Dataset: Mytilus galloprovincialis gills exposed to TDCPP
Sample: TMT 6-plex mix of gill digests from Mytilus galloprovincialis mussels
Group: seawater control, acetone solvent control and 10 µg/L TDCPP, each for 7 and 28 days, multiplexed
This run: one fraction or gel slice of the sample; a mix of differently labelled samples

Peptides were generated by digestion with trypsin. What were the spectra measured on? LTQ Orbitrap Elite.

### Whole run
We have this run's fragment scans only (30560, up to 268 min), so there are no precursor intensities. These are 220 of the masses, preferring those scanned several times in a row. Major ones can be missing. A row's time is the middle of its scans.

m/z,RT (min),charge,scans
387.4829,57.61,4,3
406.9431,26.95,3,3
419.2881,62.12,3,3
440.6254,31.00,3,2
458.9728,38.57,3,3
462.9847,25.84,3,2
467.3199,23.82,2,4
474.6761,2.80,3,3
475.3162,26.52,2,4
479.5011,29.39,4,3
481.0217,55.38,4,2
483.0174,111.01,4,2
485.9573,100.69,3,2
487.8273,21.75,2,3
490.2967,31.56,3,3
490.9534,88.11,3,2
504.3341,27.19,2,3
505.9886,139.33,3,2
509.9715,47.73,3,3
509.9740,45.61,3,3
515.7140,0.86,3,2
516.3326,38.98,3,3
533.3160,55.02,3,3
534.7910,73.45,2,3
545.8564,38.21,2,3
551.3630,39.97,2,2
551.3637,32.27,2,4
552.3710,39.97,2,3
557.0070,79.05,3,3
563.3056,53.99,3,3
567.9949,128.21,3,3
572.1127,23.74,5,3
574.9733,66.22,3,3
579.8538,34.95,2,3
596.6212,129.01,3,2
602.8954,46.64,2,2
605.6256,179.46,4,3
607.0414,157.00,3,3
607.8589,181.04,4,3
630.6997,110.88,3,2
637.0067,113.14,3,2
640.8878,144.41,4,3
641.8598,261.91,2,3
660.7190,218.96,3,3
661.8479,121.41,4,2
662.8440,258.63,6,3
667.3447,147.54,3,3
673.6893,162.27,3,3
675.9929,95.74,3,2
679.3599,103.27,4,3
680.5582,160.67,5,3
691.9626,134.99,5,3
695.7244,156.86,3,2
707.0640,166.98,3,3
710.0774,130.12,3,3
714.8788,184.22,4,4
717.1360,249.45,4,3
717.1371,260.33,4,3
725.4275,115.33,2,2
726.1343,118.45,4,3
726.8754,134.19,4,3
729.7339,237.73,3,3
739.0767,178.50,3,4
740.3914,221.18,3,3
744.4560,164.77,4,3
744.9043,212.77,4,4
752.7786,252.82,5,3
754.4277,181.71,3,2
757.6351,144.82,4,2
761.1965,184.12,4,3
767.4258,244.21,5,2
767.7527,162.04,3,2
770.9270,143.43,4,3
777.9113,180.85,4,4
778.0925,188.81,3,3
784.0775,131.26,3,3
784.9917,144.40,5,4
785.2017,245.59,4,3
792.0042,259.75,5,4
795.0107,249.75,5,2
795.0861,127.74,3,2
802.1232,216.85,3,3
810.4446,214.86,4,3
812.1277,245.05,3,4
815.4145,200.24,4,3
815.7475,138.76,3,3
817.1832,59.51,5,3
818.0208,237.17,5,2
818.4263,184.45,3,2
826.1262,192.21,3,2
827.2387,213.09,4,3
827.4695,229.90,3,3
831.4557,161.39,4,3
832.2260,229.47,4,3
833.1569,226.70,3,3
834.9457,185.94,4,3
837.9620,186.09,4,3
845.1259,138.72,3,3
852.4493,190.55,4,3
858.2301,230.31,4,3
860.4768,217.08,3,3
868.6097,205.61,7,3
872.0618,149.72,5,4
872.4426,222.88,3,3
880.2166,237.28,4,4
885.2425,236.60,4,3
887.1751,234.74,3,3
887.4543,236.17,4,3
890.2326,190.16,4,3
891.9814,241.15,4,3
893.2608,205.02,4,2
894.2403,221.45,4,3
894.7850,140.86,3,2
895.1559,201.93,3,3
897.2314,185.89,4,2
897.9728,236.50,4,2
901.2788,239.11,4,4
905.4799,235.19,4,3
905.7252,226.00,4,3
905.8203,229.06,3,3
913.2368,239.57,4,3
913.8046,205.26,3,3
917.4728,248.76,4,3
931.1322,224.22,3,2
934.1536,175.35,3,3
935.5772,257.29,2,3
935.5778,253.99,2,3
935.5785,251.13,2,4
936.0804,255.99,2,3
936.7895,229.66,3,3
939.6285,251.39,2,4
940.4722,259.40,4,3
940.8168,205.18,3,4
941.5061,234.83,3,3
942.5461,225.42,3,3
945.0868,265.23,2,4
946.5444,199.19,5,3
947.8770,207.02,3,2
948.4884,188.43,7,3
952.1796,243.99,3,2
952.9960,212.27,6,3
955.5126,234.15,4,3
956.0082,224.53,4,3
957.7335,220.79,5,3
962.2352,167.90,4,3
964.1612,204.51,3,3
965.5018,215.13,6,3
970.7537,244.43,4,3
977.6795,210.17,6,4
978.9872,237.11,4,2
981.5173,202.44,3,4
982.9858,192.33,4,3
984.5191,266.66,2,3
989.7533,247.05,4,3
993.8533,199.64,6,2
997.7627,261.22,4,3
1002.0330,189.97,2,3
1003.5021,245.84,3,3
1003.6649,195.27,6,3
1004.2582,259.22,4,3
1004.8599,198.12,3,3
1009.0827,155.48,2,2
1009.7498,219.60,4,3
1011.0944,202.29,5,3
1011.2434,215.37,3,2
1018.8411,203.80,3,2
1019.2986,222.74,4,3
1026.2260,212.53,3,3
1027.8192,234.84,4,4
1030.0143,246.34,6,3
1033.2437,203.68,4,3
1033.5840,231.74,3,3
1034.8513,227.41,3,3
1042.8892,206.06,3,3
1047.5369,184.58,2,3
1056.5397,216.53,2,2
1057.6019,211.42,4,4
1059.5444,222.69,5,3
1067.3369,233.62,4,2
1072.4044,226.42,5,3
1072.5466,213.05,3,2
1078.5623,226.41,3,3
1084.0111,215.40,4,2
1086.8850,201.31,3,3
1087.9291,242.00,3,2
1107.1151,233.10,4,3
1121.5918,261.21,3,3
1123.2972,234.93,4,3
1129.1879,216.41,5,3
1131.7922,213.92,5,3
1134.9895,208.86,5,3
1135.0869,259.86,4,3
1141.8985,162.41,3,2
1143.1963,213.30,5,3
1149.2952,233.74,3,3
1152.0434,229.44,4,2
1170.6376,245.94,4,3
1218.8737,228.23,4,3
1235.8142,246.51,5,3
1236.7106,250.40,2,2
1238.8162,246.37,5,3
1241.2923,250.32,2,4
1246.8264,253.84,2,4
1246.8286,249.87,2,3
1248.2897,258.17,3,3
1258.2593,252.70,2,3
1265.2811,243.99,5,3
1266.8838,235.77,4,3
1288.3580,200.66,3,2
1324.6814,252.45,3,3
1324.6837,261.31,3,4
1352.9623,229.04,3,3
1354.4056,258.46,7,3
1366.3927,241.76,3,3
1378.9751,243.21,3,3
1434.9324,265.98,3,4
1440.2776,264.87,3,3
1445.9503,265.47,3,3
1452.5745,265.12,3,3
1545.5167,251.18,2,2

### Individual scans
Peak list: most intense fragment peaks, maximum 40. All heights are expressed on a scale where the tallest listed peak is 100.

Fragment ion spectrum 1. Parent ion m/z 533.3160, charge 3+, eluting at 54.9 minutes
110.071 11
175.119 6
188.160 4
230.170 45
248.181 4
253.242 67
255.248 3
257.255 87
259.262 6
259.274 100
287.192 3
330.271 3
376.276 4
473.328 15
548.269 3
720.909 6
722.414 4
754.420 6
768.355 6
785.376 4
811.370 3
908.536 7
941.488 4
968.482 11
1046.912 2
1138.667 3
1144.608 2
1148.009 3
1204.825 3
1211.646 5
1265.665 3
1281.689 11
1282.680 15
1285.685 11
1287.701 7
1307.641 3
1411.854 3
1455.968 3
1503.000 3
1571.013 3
Interpretation: [+229.1629]-GC[+57.0215]TYGK[+229.1629]PK[+229.1629]
Match confidence: 90%
Identified fragments:
230.17  tag ion
287.19  b1
376.28  y1
473.33  y2
548.27  b3
768.36  b5

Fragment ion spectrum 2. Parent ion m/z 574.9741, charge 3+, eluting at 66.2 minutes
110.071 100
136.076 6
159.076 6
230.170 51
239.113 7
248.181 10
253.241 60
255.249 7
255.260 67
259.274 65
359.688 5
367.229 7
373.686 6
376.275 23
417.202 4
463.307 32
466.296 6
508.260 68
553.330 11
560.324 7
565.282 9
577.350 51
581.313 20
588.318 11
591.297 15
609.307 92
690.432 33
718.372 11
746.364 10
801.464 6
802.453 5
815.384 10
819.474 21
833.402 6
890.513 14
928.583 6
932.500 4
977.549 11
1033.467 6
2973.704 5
Interpretation: [+229.1629]-YDTHSAELNSK[+229.1629]
Match confidence: 99%
Identified fragments:
110.07  immonium H
136.08  immonium Y
159.08  int(SA)
230.17  tag ion
239.11  int(TH)
373.69  b4++
376.28  y1
417.20  b5++
463.31  y2
508.26  b2
560.32  y3-NH3
577.35  y3
581.31  a3
591.30  b3-H2O
609.31  b3
690.43  y4
718.37  a4
746.36  b4
801.46  y5-H2O
802.45  y5-NH3
815.38  b5-H2O
819.47  y5
833.40  b5
890.51  y6
977.55  y7
1033.47  b7

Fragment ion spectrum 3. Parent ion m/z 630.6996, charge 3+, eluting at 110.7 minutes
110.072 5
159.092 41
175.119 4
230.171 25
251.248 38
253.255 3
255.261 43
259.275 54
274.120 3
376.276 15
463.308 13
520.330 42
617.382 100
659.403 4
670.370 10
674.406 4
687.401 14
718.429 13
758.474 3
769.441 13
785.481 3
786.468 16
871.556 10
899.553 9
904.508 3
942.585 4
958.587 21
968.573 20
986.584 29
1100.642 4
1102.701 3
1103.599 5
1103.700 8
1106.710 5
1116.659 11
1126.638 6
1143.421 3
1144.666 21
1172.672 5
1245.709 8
Interpretation: [+229.1629]-RATEVLSWTPGSK[+229.1629]
Match confidence: 99%
Identified fragments:
159.09  immonium W
230.17  tag ion
274.12  int(SW)
376.28  y1
463.31  y2
520.33  y3
617.38  y4
659.40  a4
670.37  b4-NH3
687.40  b4
718.43  y5
758.47  a5
769.44  b5-NH3
786.47  b5
871.56  a6
899.55  b6
904.51  y6
958.59  a7
968.57  b7-H2O
986.58  b7
1144.67  a8
1172.67  b8

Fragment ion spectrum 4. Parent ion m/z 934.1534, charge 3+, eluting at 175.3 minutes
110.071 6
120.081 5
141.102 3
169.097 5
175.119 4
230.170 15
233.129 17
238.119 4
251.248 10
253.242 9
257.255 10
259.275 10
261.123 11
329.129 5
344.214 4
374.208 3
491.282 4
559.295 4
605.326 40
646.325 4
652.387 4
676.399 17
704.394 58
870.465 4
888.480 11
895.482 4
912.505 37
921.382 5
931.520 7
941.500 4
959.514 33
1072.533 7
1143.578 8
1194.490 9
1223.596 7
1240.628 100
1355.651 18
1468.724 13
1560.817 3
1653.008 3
Interpretation: [+229.1629]-NFNVPSAPYILDPAC[+57.0215]PYHNLIR
Match confidence: 99%
Identified fragments:
110.07  immonium H
120.08  immonium F
141.10  int(AP-CO)
169.10  int(AP)
175.12  y1
230.17  tag ion
233.13  int(PY-CO)
261.12  int(PY)
329.13  int(PAC[+57.0215])
344.21  b1
374.21  int(PYI)
491.28  b2
605.33  b3
652.39  y5
676.40  a4
704.39  b4
870.47  b6-H2O
888.48  b6
895.48  y7-NH3
912.51  y7
931.52  a7
941.50  b7-H2O
959.51  b7
1072.53  y8
1143.58  y9
1223.60  y10-NH3
1240.63  y10
1355.65  y11
1468.72  y12
1560.82  b12

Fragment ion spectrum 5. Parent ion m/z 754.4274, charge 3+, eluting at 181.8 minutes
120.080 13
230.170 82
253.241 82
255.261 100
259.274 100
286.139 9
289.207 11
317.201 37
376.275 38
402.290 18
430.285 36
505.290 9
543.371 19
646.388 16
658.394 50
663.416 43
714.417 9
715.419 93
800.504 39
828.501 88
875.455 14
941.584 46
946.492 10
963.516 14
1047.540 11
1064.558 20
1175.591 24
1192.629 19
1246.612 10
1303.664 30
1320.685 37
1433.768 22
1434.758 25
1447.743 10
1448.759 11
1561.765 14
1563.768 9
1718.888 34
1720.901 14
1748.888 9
Interpretation: [+229.1629]-SLIDGILQQTANDMRK[+229.1629]
Match confidence: 99%
Identified fragments:
230.17  tag ion
286.14  int(IDG)
289.21  a1
317.20  b1
376.28  y1
402.29  a2
430.29  b2
543.37  b3
646.39  y3-NH3
658.39  b4
663.42  y3
715.42  b5
800.50  a6
828.50  b6
875.46  y5-NH3
941.58  b7
946.49  y6-NH3
963.52  y6
1047.54  y7-NH3
1175.59  y8-NH3
1192.63  y8
1303.66  y9-NH3
1320.69  y9
1433.77  y10
1718.89  y13

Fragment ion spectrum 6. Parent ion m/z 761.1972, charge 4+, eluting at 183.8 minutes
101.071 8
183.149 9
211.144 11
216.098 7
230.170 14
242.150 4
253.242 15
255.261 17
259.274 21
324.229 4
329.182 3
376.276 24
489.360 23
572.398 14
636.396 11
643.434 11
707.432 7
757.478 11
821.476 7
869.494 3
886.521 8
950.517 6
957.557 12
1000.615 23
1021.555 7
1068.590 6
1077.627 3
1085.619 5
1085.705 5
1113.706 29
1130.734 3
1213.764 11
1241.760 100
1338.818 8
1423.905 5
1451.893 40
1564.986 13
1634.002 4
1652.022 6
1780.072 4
Interpretation: [+229.1629]-GK[+229.1629]LNELQPLISQLQAENAM[+15.9949]LK[+229.1629]
Match confidence: 99%
Identified fragments:
101.07  immonium Q
183.15  int(PL-CO)
211.14  int(PL)
216.10  int(SQ)
230.17  tag ion
242.15  int(LQ)
324.23  int(PLI)
329.18  int(ISQ)
376.28  y1
489.36  y2
572.40  y3-CH4SO
636.40  y3
643.43  y4-CH4SO
707.43  y4
757.48  y5-CH4SO
821.48  y5
886.52  y6-CH4SO
950.52  y6
957.56  y7-CH4SO
1000.62  b5
1021.56  y7
1085.62  y8-CH4SO
1085.71  a6
1113.71  b6
1213.76  a7
1241.76  b7
1338.82  b8
1423.91  a9
1451.89  b9
1564.99  b10
1634.00  b11-H2O
1652.02  b11
1780.07  b12

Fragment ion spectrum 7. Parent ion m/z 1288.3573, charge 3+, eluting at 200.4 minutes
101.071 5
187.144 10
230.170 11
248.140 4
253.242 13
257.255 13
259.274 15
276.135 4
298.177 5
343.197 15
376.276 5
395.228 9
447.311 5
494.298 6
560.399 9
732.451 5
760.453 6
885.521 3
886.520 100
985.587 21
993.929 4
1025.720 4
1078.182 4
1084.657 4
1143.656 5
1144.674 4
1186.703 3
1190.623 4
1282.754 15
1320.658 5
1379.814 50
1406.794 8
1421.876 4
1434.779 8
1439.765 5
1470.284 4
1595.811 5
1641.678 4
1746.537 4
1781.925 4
Interpretation: TIQFVDWC[+57.0215]PTGFK[+229.1629]VGINYQPPTVVPGGDLAK[+229.1629]
Match confidence: 90%
Identified fragments:
101.07  immonium Q
187.14  a2
230.17  tag ion
248.14  int(QF-CO)
276.14  int(QF)
298.18  int(PTV)
343.20  b3
376.28  y1
395.23  int(PPTV)
447.31  y2
494.30  int(PPTVV)
560.40  y3
732.45  y5
760.45  int(PTGFK[+229.1629])
886.52  y7
985.59  y8
1084.66  y9
1282.75  y11
1379.81  y12
1439.77  b23++

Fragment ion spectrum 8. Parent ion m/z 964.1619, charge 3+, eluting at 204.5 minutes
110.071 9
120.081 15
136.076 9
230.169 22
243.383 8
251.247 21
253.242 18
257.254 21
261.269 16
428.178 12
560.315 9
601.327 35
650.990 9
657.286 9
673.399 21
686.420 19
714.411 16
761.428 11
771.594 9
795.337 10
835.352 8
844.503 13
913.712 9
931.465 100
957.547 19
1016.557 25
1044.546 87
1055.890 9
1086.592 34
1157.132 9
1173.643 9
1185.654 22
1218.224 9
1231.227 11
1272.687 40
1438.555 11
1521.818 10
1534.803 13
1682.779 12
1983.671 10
Interpretation: [+229.1629]-AWNIC[+57.0215]GLPTDNFSVENGIILSNAR
Match confidence: 90%
Identified fragments:
120.08  immonium F
230.17  tag ion
428.18  int(PTDN)
560.32  y5
601.33  b3
673.40  y6
686.42  a4
714.41  b4
931.47  b6
957.55  y9
1016.56  a7
1044.55  b7
1086.59  y10
1185.65  y11
1272.69  y12

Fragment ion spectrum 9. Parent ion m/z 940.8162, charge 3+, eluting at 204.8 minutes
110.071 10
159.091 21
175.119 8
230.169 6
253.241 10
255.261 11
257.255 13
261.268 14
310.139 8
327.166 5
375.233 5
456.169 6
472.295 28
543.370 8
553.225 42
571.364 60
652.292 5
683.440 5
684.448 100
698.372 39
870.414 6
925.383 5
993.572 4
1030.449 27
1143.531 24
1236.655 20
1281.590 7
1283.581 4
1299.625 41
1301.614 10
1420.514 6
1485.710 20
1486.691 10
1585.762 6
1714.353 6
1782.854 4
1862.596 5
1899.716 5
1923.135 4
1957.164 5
Interpretation: [+229.1629]-IEVLPPDQDVWGVIC[+57.0215]GDHWSIR
Match confidence: 99%
Identified fragments:
110.07  immonium H
159.09  immonium W
175.12  y1
230.17  tag ion
310.14  int(PPD)
375.23  y3
456.17  int(PDQD)
472.30  b2
543.37  a3
553.23  int(PPDQD)
571.36  b3
652.29  int(PPDQDV)
684.45  b4
698.37  y5
870.41  y7
993.57  b7
1030.45  y8
1143.53  y9
1236.66  b9
1299.63  y11
1485.71  y12

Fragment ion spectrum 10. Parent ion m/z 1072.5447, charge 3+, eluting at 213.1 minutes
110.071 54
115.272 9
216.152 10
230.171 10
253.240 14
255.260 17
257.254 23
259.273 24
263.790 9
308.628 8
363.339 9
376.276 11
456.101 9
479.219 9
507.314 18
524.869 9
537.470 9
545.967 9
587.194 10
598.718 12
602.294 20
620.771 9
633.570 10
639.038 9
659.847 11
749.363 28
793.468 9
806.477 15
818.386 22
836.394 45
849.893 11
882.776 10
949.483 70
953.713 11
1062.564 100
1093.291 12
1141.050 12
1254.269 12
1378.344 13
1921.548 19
Interpretation: [+229.1629]-ADADFSLIHYAGQVDYSAQQWLMK[+229.1629]
Match confidence: 90%
Identified fragments:
110.07  immonium H
230.17  tag ion
376.28  y1
507.31  y2
602.29  b4
749.36  b5
806.48  y4
818.39  b6-H2O
836.39  b6
949.48  b7
1062.56  b8

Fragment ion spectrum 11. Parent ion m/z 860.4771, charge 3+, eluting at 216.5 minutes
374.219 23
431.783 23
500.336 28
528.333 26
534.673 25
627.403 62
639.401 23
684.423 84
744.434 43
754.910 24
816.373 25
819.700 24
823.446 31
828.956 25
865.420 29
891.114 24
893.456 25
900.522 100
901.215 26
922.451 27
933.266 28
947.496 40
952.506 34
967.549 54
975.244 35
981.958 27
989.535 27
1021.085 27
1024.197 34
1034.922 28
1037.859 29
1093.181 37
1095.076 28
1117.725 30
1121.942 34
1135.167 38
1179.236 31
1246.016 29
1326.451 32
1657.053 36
Interpretation: [+229.1629]-ANIVGPWIENQLDGVASIGVAAR
Match confidence: 90%
Identified fragments:
500.34  a3
528.33  b3
627.40  b4
684.42  b5
744.43  y8
900.52  y10
967.55  b7

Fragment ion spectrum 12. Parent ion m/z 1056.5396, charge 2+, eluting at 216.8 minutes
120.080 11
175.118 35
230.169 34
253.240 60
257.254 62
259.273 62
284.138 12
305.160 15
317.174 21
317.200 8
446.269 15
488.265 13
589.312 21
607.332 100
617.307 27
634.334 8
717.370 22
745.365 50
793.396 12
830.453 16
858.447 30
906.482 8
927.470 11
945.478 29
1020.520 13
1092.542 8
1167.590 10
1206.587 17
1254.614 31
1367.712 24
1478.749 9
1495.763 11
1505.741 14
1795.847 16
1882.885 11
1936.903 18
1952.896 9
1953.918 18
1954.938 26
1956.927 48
Interpretation: [+229.1629]-SGNEQLSFNLADWVFR
Match confidence: 99%
Identified fragments:
120.08  immonium F
175.12  y1
230.17  tag ion
305.16  y2-NH3
317.20  b1
488.27  b3
589.31  a4
607.33  y4
617.31  b4
717.37  a5
745.37  b5
793.40  y6
830.45  a6
858.45  b6
906.48  y7
927.47  b7-H2O
945.48  b7
1020.52  y8
1092.54  b8
1167.59  y9
1206.59  b9
1254.61  y10
1367.71  y11
1478.75  y12-NH3
1495.76  y12
1505.74  b12

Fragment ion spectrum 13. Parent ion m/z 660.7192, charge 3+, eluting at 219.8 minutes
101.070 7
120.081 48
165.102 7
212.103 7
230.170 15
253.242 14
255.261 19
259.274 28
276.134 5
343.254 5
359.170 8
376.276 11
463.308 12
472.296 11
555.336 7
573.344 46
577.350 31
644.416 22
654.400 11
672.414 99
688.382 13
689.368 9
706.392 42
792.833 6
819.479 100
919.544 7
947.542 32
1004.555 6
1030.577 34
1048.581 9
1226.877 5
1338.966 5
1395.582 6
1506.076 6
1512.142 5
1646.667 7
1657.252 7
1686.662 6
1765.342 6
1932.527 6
Interpretation: [+229.1629]-IETVFQTLLENSK[+229.1629]
Match confidence: 99%
Identified fragments:
101.07  immonium Q
120.08  immonium F
230.17  tag ion
276.13  int(FQ)
343.25  b1
376.28  y1
463.31  y2
472.30  b2
555.34  b3-H2O
573.34  b3
577.35  y3
644.42  a4
654.40  b4-H2O
672.41  b4
688.38  y4-H2O
689.37  y4-NH3
706.39  y4
819.48  b5
919.54  a6
947.54  b6
1030.58  b7-H2O
1048.58  b7

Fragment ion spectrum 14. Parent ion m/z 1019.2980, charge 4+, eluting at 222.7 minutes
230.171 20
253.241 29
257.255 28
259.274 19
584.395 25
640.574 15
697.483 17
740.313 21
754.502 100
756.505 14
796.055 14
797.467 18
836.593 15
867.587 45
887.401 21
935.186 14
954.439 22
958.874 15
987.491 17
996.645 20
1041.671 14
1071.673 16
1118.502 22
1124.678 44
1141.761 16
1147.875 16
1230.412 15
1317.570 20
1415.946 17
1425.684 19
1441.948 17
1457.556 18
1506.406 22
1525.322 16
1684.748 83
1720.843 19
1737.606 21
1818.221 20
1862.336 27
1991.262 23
Interpretation: [+229.1629]-QILLGIQELLNEPNIK[+229.1629]DPAQAEAYTIYC[+57.0215]QNR
Match confidence: 90%
Identified fragments:
230.17  tag ion
584.40  b3
697.48  b4
740.31  y5
754.50  b5
797.47  int(PNIK[+229.1629]D)
867.59  b6
954.44  y7
1124.68  b8
1317.57  y10
1684.75  y14

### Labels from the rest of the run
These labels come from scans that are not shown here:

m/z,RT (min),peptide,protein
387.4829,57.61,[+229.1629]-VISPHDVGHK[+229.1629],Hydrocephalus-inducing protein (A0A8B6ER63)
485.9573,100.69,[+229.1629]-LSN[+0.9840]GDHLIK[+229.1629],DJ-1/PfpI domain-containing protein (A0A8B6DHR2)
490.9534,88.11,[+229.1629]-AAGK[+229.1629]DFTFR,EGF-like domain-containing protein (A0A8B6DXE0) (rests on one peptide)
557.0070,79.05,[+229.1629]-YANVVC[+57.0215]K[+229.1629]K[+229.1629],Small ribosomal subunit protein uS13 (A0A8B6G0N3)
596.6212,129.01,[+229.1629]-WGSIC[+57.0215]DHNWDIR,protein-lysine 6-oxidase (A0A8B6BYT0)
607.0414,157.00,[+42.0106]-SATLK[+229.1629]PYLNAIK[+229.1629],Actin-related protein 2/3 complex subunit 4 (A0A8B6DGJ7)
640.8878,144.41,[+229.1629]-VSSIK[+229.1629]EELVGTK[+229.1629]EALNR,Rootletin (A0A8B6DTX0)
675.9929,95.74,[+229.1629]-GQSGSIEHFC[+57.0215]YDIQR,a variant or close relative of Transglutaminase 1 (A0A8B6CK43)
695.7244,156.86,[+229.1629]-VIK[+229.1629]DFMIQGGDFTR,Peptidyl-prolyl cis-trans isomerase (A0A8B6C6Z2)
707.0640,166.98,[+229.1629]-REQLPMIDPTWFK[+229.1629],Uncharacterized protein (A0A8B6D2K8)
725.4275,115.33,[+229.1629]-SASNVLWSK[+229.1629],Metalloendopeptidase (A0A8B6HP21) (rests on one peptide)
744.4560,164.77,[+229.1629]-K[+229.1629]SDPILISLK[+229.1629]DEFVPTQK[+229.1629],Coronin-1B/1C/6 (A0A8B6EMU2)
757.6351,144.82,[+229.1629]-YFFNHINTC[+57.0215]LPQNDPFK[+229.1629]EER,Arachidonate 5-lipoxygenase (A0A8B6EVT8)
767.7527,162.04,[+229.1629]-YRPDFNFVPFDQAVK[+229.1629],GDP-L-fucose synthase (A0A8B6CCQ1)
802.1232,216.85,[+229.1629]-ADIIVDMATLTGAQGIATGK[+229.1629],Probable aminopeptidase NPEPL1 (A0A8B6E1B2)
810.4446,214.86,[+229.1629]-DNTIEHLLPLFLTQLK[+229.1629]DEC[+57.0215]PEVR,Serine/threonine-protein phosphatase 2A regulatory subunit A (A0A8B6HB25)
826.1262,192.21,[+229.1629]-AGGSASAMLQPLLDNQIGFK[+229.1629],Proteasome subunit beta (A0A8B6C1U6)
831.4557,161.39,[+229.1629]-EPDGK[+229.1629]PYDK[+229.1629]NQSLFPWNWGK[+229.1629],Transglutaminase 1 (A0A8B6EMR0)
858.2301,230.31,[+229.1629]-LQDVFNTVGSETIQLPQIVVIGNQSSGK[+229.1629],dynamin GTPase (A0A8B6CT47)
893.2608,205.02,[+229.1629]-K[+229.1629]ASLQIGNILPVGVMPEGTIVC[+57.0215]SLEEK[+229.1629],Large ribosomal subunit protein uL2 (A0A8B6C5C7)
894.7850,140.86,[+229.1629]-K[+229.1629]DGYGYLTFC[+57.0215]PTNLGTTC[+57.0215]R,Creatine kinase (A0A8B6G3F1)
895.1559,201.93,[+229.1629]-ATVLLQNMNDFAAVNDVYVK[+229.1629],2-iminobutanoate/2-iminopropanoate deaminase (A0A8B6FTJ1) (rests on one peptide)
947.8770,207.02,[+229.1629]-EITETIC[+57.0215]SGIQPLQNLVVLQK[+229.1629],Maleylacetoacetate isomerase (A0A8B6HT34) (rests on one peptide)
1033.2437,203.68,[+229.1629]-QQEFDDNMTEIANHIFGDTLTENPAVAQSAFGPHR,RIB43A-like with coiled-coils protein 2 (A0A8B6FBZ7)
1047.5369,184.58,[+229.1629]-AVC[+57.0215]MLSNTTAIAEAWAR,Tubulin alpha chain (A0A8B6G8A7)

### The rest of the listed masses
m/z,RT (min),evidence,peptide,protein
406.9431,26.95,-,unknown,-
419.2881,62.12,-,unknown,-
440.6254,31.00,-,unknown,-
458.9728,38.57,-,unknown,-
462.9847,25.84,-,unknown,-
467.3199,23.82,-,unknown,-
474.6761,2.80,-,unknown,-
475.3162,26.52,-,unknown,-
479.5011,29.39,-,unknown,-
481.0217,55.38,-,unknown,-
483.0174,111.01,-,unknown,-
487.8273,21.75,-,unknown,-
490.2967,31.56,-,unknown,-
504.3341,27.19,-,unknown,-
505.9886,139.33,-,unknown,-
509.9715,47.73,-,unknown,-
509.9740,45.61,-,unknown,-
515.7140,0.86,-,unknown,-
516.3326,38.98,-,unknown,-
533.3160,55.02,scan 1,[+229.1629]-GC[+57.0215]TYGK[+229.1629]PK[+229.1629],Ribosomal protein L15 (A0A8B6GIJ9)
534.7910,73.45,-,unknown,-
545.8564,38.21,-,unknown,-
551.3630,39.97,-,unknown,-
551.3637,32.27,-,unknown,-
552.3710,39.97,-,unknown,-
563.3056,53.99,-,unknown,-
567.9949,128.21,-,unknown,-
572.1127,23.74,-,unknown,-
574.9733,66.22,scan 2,[+229.1629]-YDTHSAELNSK[+229.1629],Rootletin (A0A8B6DTX0)
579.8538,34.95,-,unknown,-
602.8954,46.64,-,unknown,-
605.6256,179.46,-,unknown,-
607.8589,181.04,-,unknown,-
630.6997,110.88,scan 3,[+229.1629]-RATEVLSWTPGSK[+229.1629],VWFA domain-containing protein (A0A8B6HIP6)
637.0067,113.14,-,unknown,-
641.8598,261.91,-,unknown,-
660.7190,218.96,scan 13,[+229.1629]-IETVFQTLLENSK[+229.1629],Heat shock 70kDa protein 4 (A0A8B6HQH7)
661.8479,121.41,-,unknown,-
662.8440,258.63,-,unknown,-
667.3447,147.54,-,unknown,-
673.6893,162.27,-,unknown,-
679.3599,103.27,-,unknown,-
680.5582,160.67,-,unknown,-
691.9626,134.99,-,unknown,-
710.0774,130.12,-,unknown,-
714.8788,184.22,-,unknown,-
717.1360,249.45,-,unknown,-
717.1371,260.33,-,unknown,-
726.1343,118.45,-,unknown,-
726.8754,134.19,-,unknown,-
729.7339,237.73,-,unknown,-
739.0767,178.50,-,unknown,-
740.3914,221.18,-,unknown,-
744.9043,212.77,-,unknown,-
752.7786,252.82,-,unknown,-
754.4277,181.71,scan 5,[+229.1629]-SLIDGILQQTANDMRK[+229.1629],Tektin (A0A8B6GPN2)
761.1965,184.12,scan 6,[+229.1629]-GK[+229.1629]LNELQPLISQLQAENAM[+15.9949]LK[+229.1629],Uncharacterized protein (A0A8B6HIV7)
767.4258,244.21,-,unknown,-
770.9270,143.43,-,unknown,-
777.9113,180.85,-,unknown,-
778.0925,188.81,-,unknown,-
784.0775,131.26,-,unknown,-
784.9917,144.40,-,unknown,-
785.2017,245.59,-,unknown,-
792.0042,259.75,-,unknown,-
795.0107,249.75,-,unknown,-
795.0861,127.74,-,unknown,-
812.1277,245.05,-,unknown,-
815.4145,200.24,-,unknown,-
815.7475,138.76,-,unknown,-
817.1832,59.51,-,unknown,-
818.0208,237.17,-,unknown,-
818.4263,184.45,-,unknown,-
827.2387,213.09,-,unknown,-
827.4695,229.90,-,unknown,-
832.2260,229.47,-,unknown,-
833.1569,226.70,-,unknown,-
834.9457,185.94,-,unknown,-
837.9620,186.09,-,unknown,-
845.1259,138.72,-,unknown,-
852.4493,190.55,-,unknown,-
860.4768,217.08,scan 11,[+229.1629]-ANIVGPWIENQLDGVASIGVAAR,Actinin alpha (A0A8B6H3U1)
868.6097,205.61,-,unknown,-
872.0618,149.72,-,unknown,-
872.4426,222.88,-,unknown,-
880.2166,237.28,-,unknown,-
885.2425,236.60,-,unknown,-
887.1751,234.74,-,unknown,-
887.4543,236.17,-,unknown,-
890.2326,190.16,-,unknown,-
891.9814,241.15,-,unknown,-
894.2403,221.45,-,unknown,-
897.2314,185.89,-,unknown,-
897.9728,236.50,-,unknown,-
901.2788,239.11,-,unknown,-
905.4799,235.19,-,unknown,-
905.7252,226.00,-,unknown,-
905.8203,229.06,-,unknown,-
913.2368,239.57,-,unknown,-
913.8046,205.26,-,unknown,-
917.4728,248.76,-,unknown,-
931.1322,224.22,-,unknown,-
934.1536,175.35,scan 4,[+229.1629]-NFNVPSAPYILDPAC[+57.0215]PYHNLIR,2'-5'-oligoadenylate synthetase 1 domain-containing protein (A0A8B6D4F3)
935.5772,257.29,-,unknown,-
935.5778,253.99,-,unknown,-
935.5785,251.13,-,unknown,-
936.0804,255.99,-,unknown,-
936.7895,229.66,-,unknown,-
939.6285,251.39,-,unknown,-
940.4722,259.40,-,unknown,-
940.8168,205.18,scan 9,[+229.1629]-IEVLPPDQDVWGVIC[+57.0215]GDHWSIR,protein-lysine 6-oxidase (A0A8B6BYT0)
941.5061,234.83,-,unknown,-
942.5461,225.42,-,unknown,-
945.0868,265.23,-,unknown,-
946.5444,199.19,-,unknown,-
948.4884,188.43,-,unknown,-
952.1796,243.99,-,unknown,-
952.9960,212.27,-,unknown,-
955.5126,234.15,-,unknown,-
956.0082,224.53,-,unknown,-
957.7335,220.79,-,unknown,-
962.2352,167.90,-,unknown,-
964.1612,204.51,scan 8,[+229.1629]-AWNIC[+57.0215]GLPTDNFSVENGIILSNAR,"Dynein heavy chain, axonemal (A0A8B6BVQ6)"
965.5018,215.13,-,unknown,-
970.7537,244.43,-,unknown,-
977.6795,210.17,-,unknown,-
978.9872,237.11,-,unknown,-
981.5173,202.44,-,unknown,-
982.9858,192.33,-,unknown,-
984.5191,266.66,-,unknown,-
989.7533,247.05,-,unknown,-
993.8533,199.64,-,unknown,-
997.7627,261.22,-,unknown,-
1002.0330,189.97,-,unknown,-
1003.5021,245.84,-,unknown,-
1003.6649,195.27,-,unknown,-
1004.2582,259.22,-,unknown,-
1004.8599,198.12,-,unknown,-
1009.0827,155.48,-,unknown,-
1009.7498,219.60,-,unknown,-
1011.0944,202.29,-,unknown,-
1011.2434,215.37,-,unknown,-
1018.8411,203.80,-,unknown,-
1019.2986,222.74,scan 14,[+229.1629]-QILLGIQELLNEPNIK[+229.1629]DPAQAEAYTIYC[+57.0215]QNR,Ubiquitin-conjugating enzyme E2 I (A0A8B6GQJ3)
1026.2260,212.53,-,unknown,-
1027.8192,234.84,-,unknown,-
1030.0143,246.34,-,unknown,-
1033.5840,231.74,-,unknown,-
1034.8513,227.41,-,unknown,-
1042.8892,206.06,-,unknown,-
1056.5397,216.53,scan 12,[+229.1629]-SGNEQLSFNLADWVFR,Dolichyl-diphosphooligosaccharide--protein glycosyltransferase 48 kDa subunit (A0A8B6EYM9)
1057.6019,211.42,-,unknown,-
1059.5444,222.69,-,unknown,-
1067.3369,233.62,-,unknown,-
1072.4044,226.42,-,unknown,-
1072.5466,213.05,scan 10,[+229.1629]-ADADFSLIHYAGQVDYSAQQWLMK[+229.1629],Myosin heavy chain (A0A8B6EPW8)
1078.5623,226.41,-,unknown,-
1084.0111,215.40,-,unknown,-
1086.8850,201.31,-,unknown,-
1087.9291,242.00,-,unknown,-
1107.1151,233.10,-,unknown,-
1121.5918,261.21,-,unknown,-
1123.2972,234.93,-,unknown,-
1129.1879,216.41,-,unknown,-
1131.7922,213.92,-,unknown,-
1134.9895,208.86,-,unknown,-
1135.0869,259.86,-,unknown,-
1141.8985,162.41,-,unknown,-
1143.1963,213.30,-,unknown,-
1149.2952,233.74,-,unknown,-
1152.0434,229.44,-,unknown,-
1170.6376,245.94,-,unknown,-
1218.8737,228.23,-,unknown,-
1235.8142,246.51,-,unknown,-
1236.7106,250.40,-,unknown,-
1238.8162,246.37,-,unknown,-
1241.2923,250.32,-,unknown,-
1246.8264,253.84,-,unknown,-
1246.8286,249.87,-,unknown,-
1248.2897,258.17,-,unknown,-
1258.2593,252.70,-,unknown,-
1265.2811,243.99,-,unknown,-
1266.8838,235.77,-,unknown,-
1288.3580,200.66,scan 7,TIQFVDWC[+57.0215]PTGFK[+229.1629]VGINYQPPTVVPGGDLAK[+229.1629],Tubulin alpha chain (A0A8B6G8A7)
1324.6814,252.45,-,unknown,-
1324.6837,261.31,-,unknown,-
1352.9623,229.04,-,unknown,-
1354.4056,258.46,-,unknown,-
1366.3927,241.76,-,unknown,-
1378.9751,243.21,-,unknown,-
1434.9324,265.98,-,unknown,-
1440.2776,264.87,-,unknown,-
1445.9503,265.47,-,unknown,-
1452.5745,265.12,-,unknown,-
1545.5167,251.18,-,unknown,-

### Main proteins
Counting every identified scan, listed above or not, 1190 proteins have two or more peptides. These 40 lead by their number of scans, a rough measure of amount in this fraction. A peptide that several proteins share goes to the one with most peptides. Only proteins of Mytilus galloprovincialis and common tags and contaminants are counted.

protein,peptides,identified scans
"Actin (MGAL_10B092169A, A0A8B6GYR0)",37,98
"Tubulin alpha chain (MGAL_10B003789, A0A8B6G8A7)",31,97
"Tubulin beta chain (MGAL_10B065237, A0A8B6EYF6)",29,65
"Histone H2B (H2B, Q6WV89)",16,51
"Dynein heavy chain, axonemal (MGAL_10B063050, A0A8B6DPS1)",38,49
"Collagen, type VI, alpha (MGAL_10B022863, A0A8B6H779)",29,38
"Histone H2A (MGAL_10B000810, A0A8B6F4A1)",15,34
"Calponin-homology (CH) domain-containing protein (MGAL_10B092334B, A0A8B6CDM1)",29,33
"Rootletin (MGAL_10B030738, A0A8B6DTX0)",21,32
"Elongation factor 1-alpha (EF1-alpha, Q6BD10)",20,31
"Uncharacterized protein (MGAL_10B077567, A0A8B6HIV7)",15,31
"Dynein heavy chain, axonemal (MGAL_10B085544, A0A8B6FT09)",26,30
"Creatine kinase (MGAL_10B039074, A0A8B6G3F1)",15,30
"EF-hand domain-containing protein (MGAL_10B074860, A0A8B6GHU1)",22,29
"Major vault protein (MGAL_10B062589, A0A8B6C847)",20,28
"phosphoenolpyruvate carboxykinase (GTP) (MGAL_10B018446, A0A8B6CG53)",20,27
"Peptidyl-prolyl cis-trans isomerase (MGAL_10B026660, A0A8B6BIH5)",13,26
"Transglutaminase-like domain-containing protein (MGAL_10B086807, A0A8B6H439)",20,25
"Heat shock 70kDa protein 1/8 (MGAL_10B072421, A0A8B6E734)",15,24
"SCO-spondin (MGAL_10B040589, A0A8B6DPQ0)",19,23
"Glyceraldehyde-3-phosphate dehydrogenase (MGAL_10B004219, A0A8B6DZ81)",15,23
"Cofilin (MGAL_10B014486, A0A8B6CVU1)",5,23
"ATP synthase subunit beta (MGAL_10B034457, A0A8B6H7T7)",16,21
Isocitrate dehydrogenase [NADP] (I1VYX4),11,21
"Spectrin alpha (MGAL_10B045158, A0A8B6D810)",17,20
"Uncharacterized protein (MGAL_10B067132, A0A8B6CJ24)",15,20
"Endoplasmic reticulum chaperone BIP (MGAL_10B043700, A0A8B6DZ82)",15,20
"Elongation factor 2 (MGAL_10B026869, A0A8B6EYD8)",12,20
"Protein disulfide-isomerase (MGAL_10B011470, A0A8B6EJ02)",9,20
"Putative C1q domain containing protein MgC1q6 (MgC1q6, F0V443)",6,20
"Outer dense fiber protein 3 (MGAL_10B080979, A0A8B6DJ12)",15,19
"Actinin alpha (MGAL_10B074205, A0A8B6H3U1)",14,19
Histone H4 (Q6WV90),11,19
"Peroxiredoxin 6, 1-Cys peroxiredoxin (MGAL_10B004040, A0A8B6FA66)",11,19
"Poly [ADP-ribose] polymerase (MGAL_10B032600, A0A8B6CYA7)",17,18
"Dynein heavy chain, axonemal (MGAL_10B002920, A0A8B6BVQ6)",15,18
"Aminopeptidase (MGAL_10B019629, A0A8B6D196)",12,18
"Hemicentin (MGAL_10B039176, A0A8B6HCL2)",15,17
"Tektin (MGAL_10B026084, A0A8B6GHQ1)",15,17
"Clathrin heavy chain (MGAL_10B026917, A0A8B6GYC9)",14,17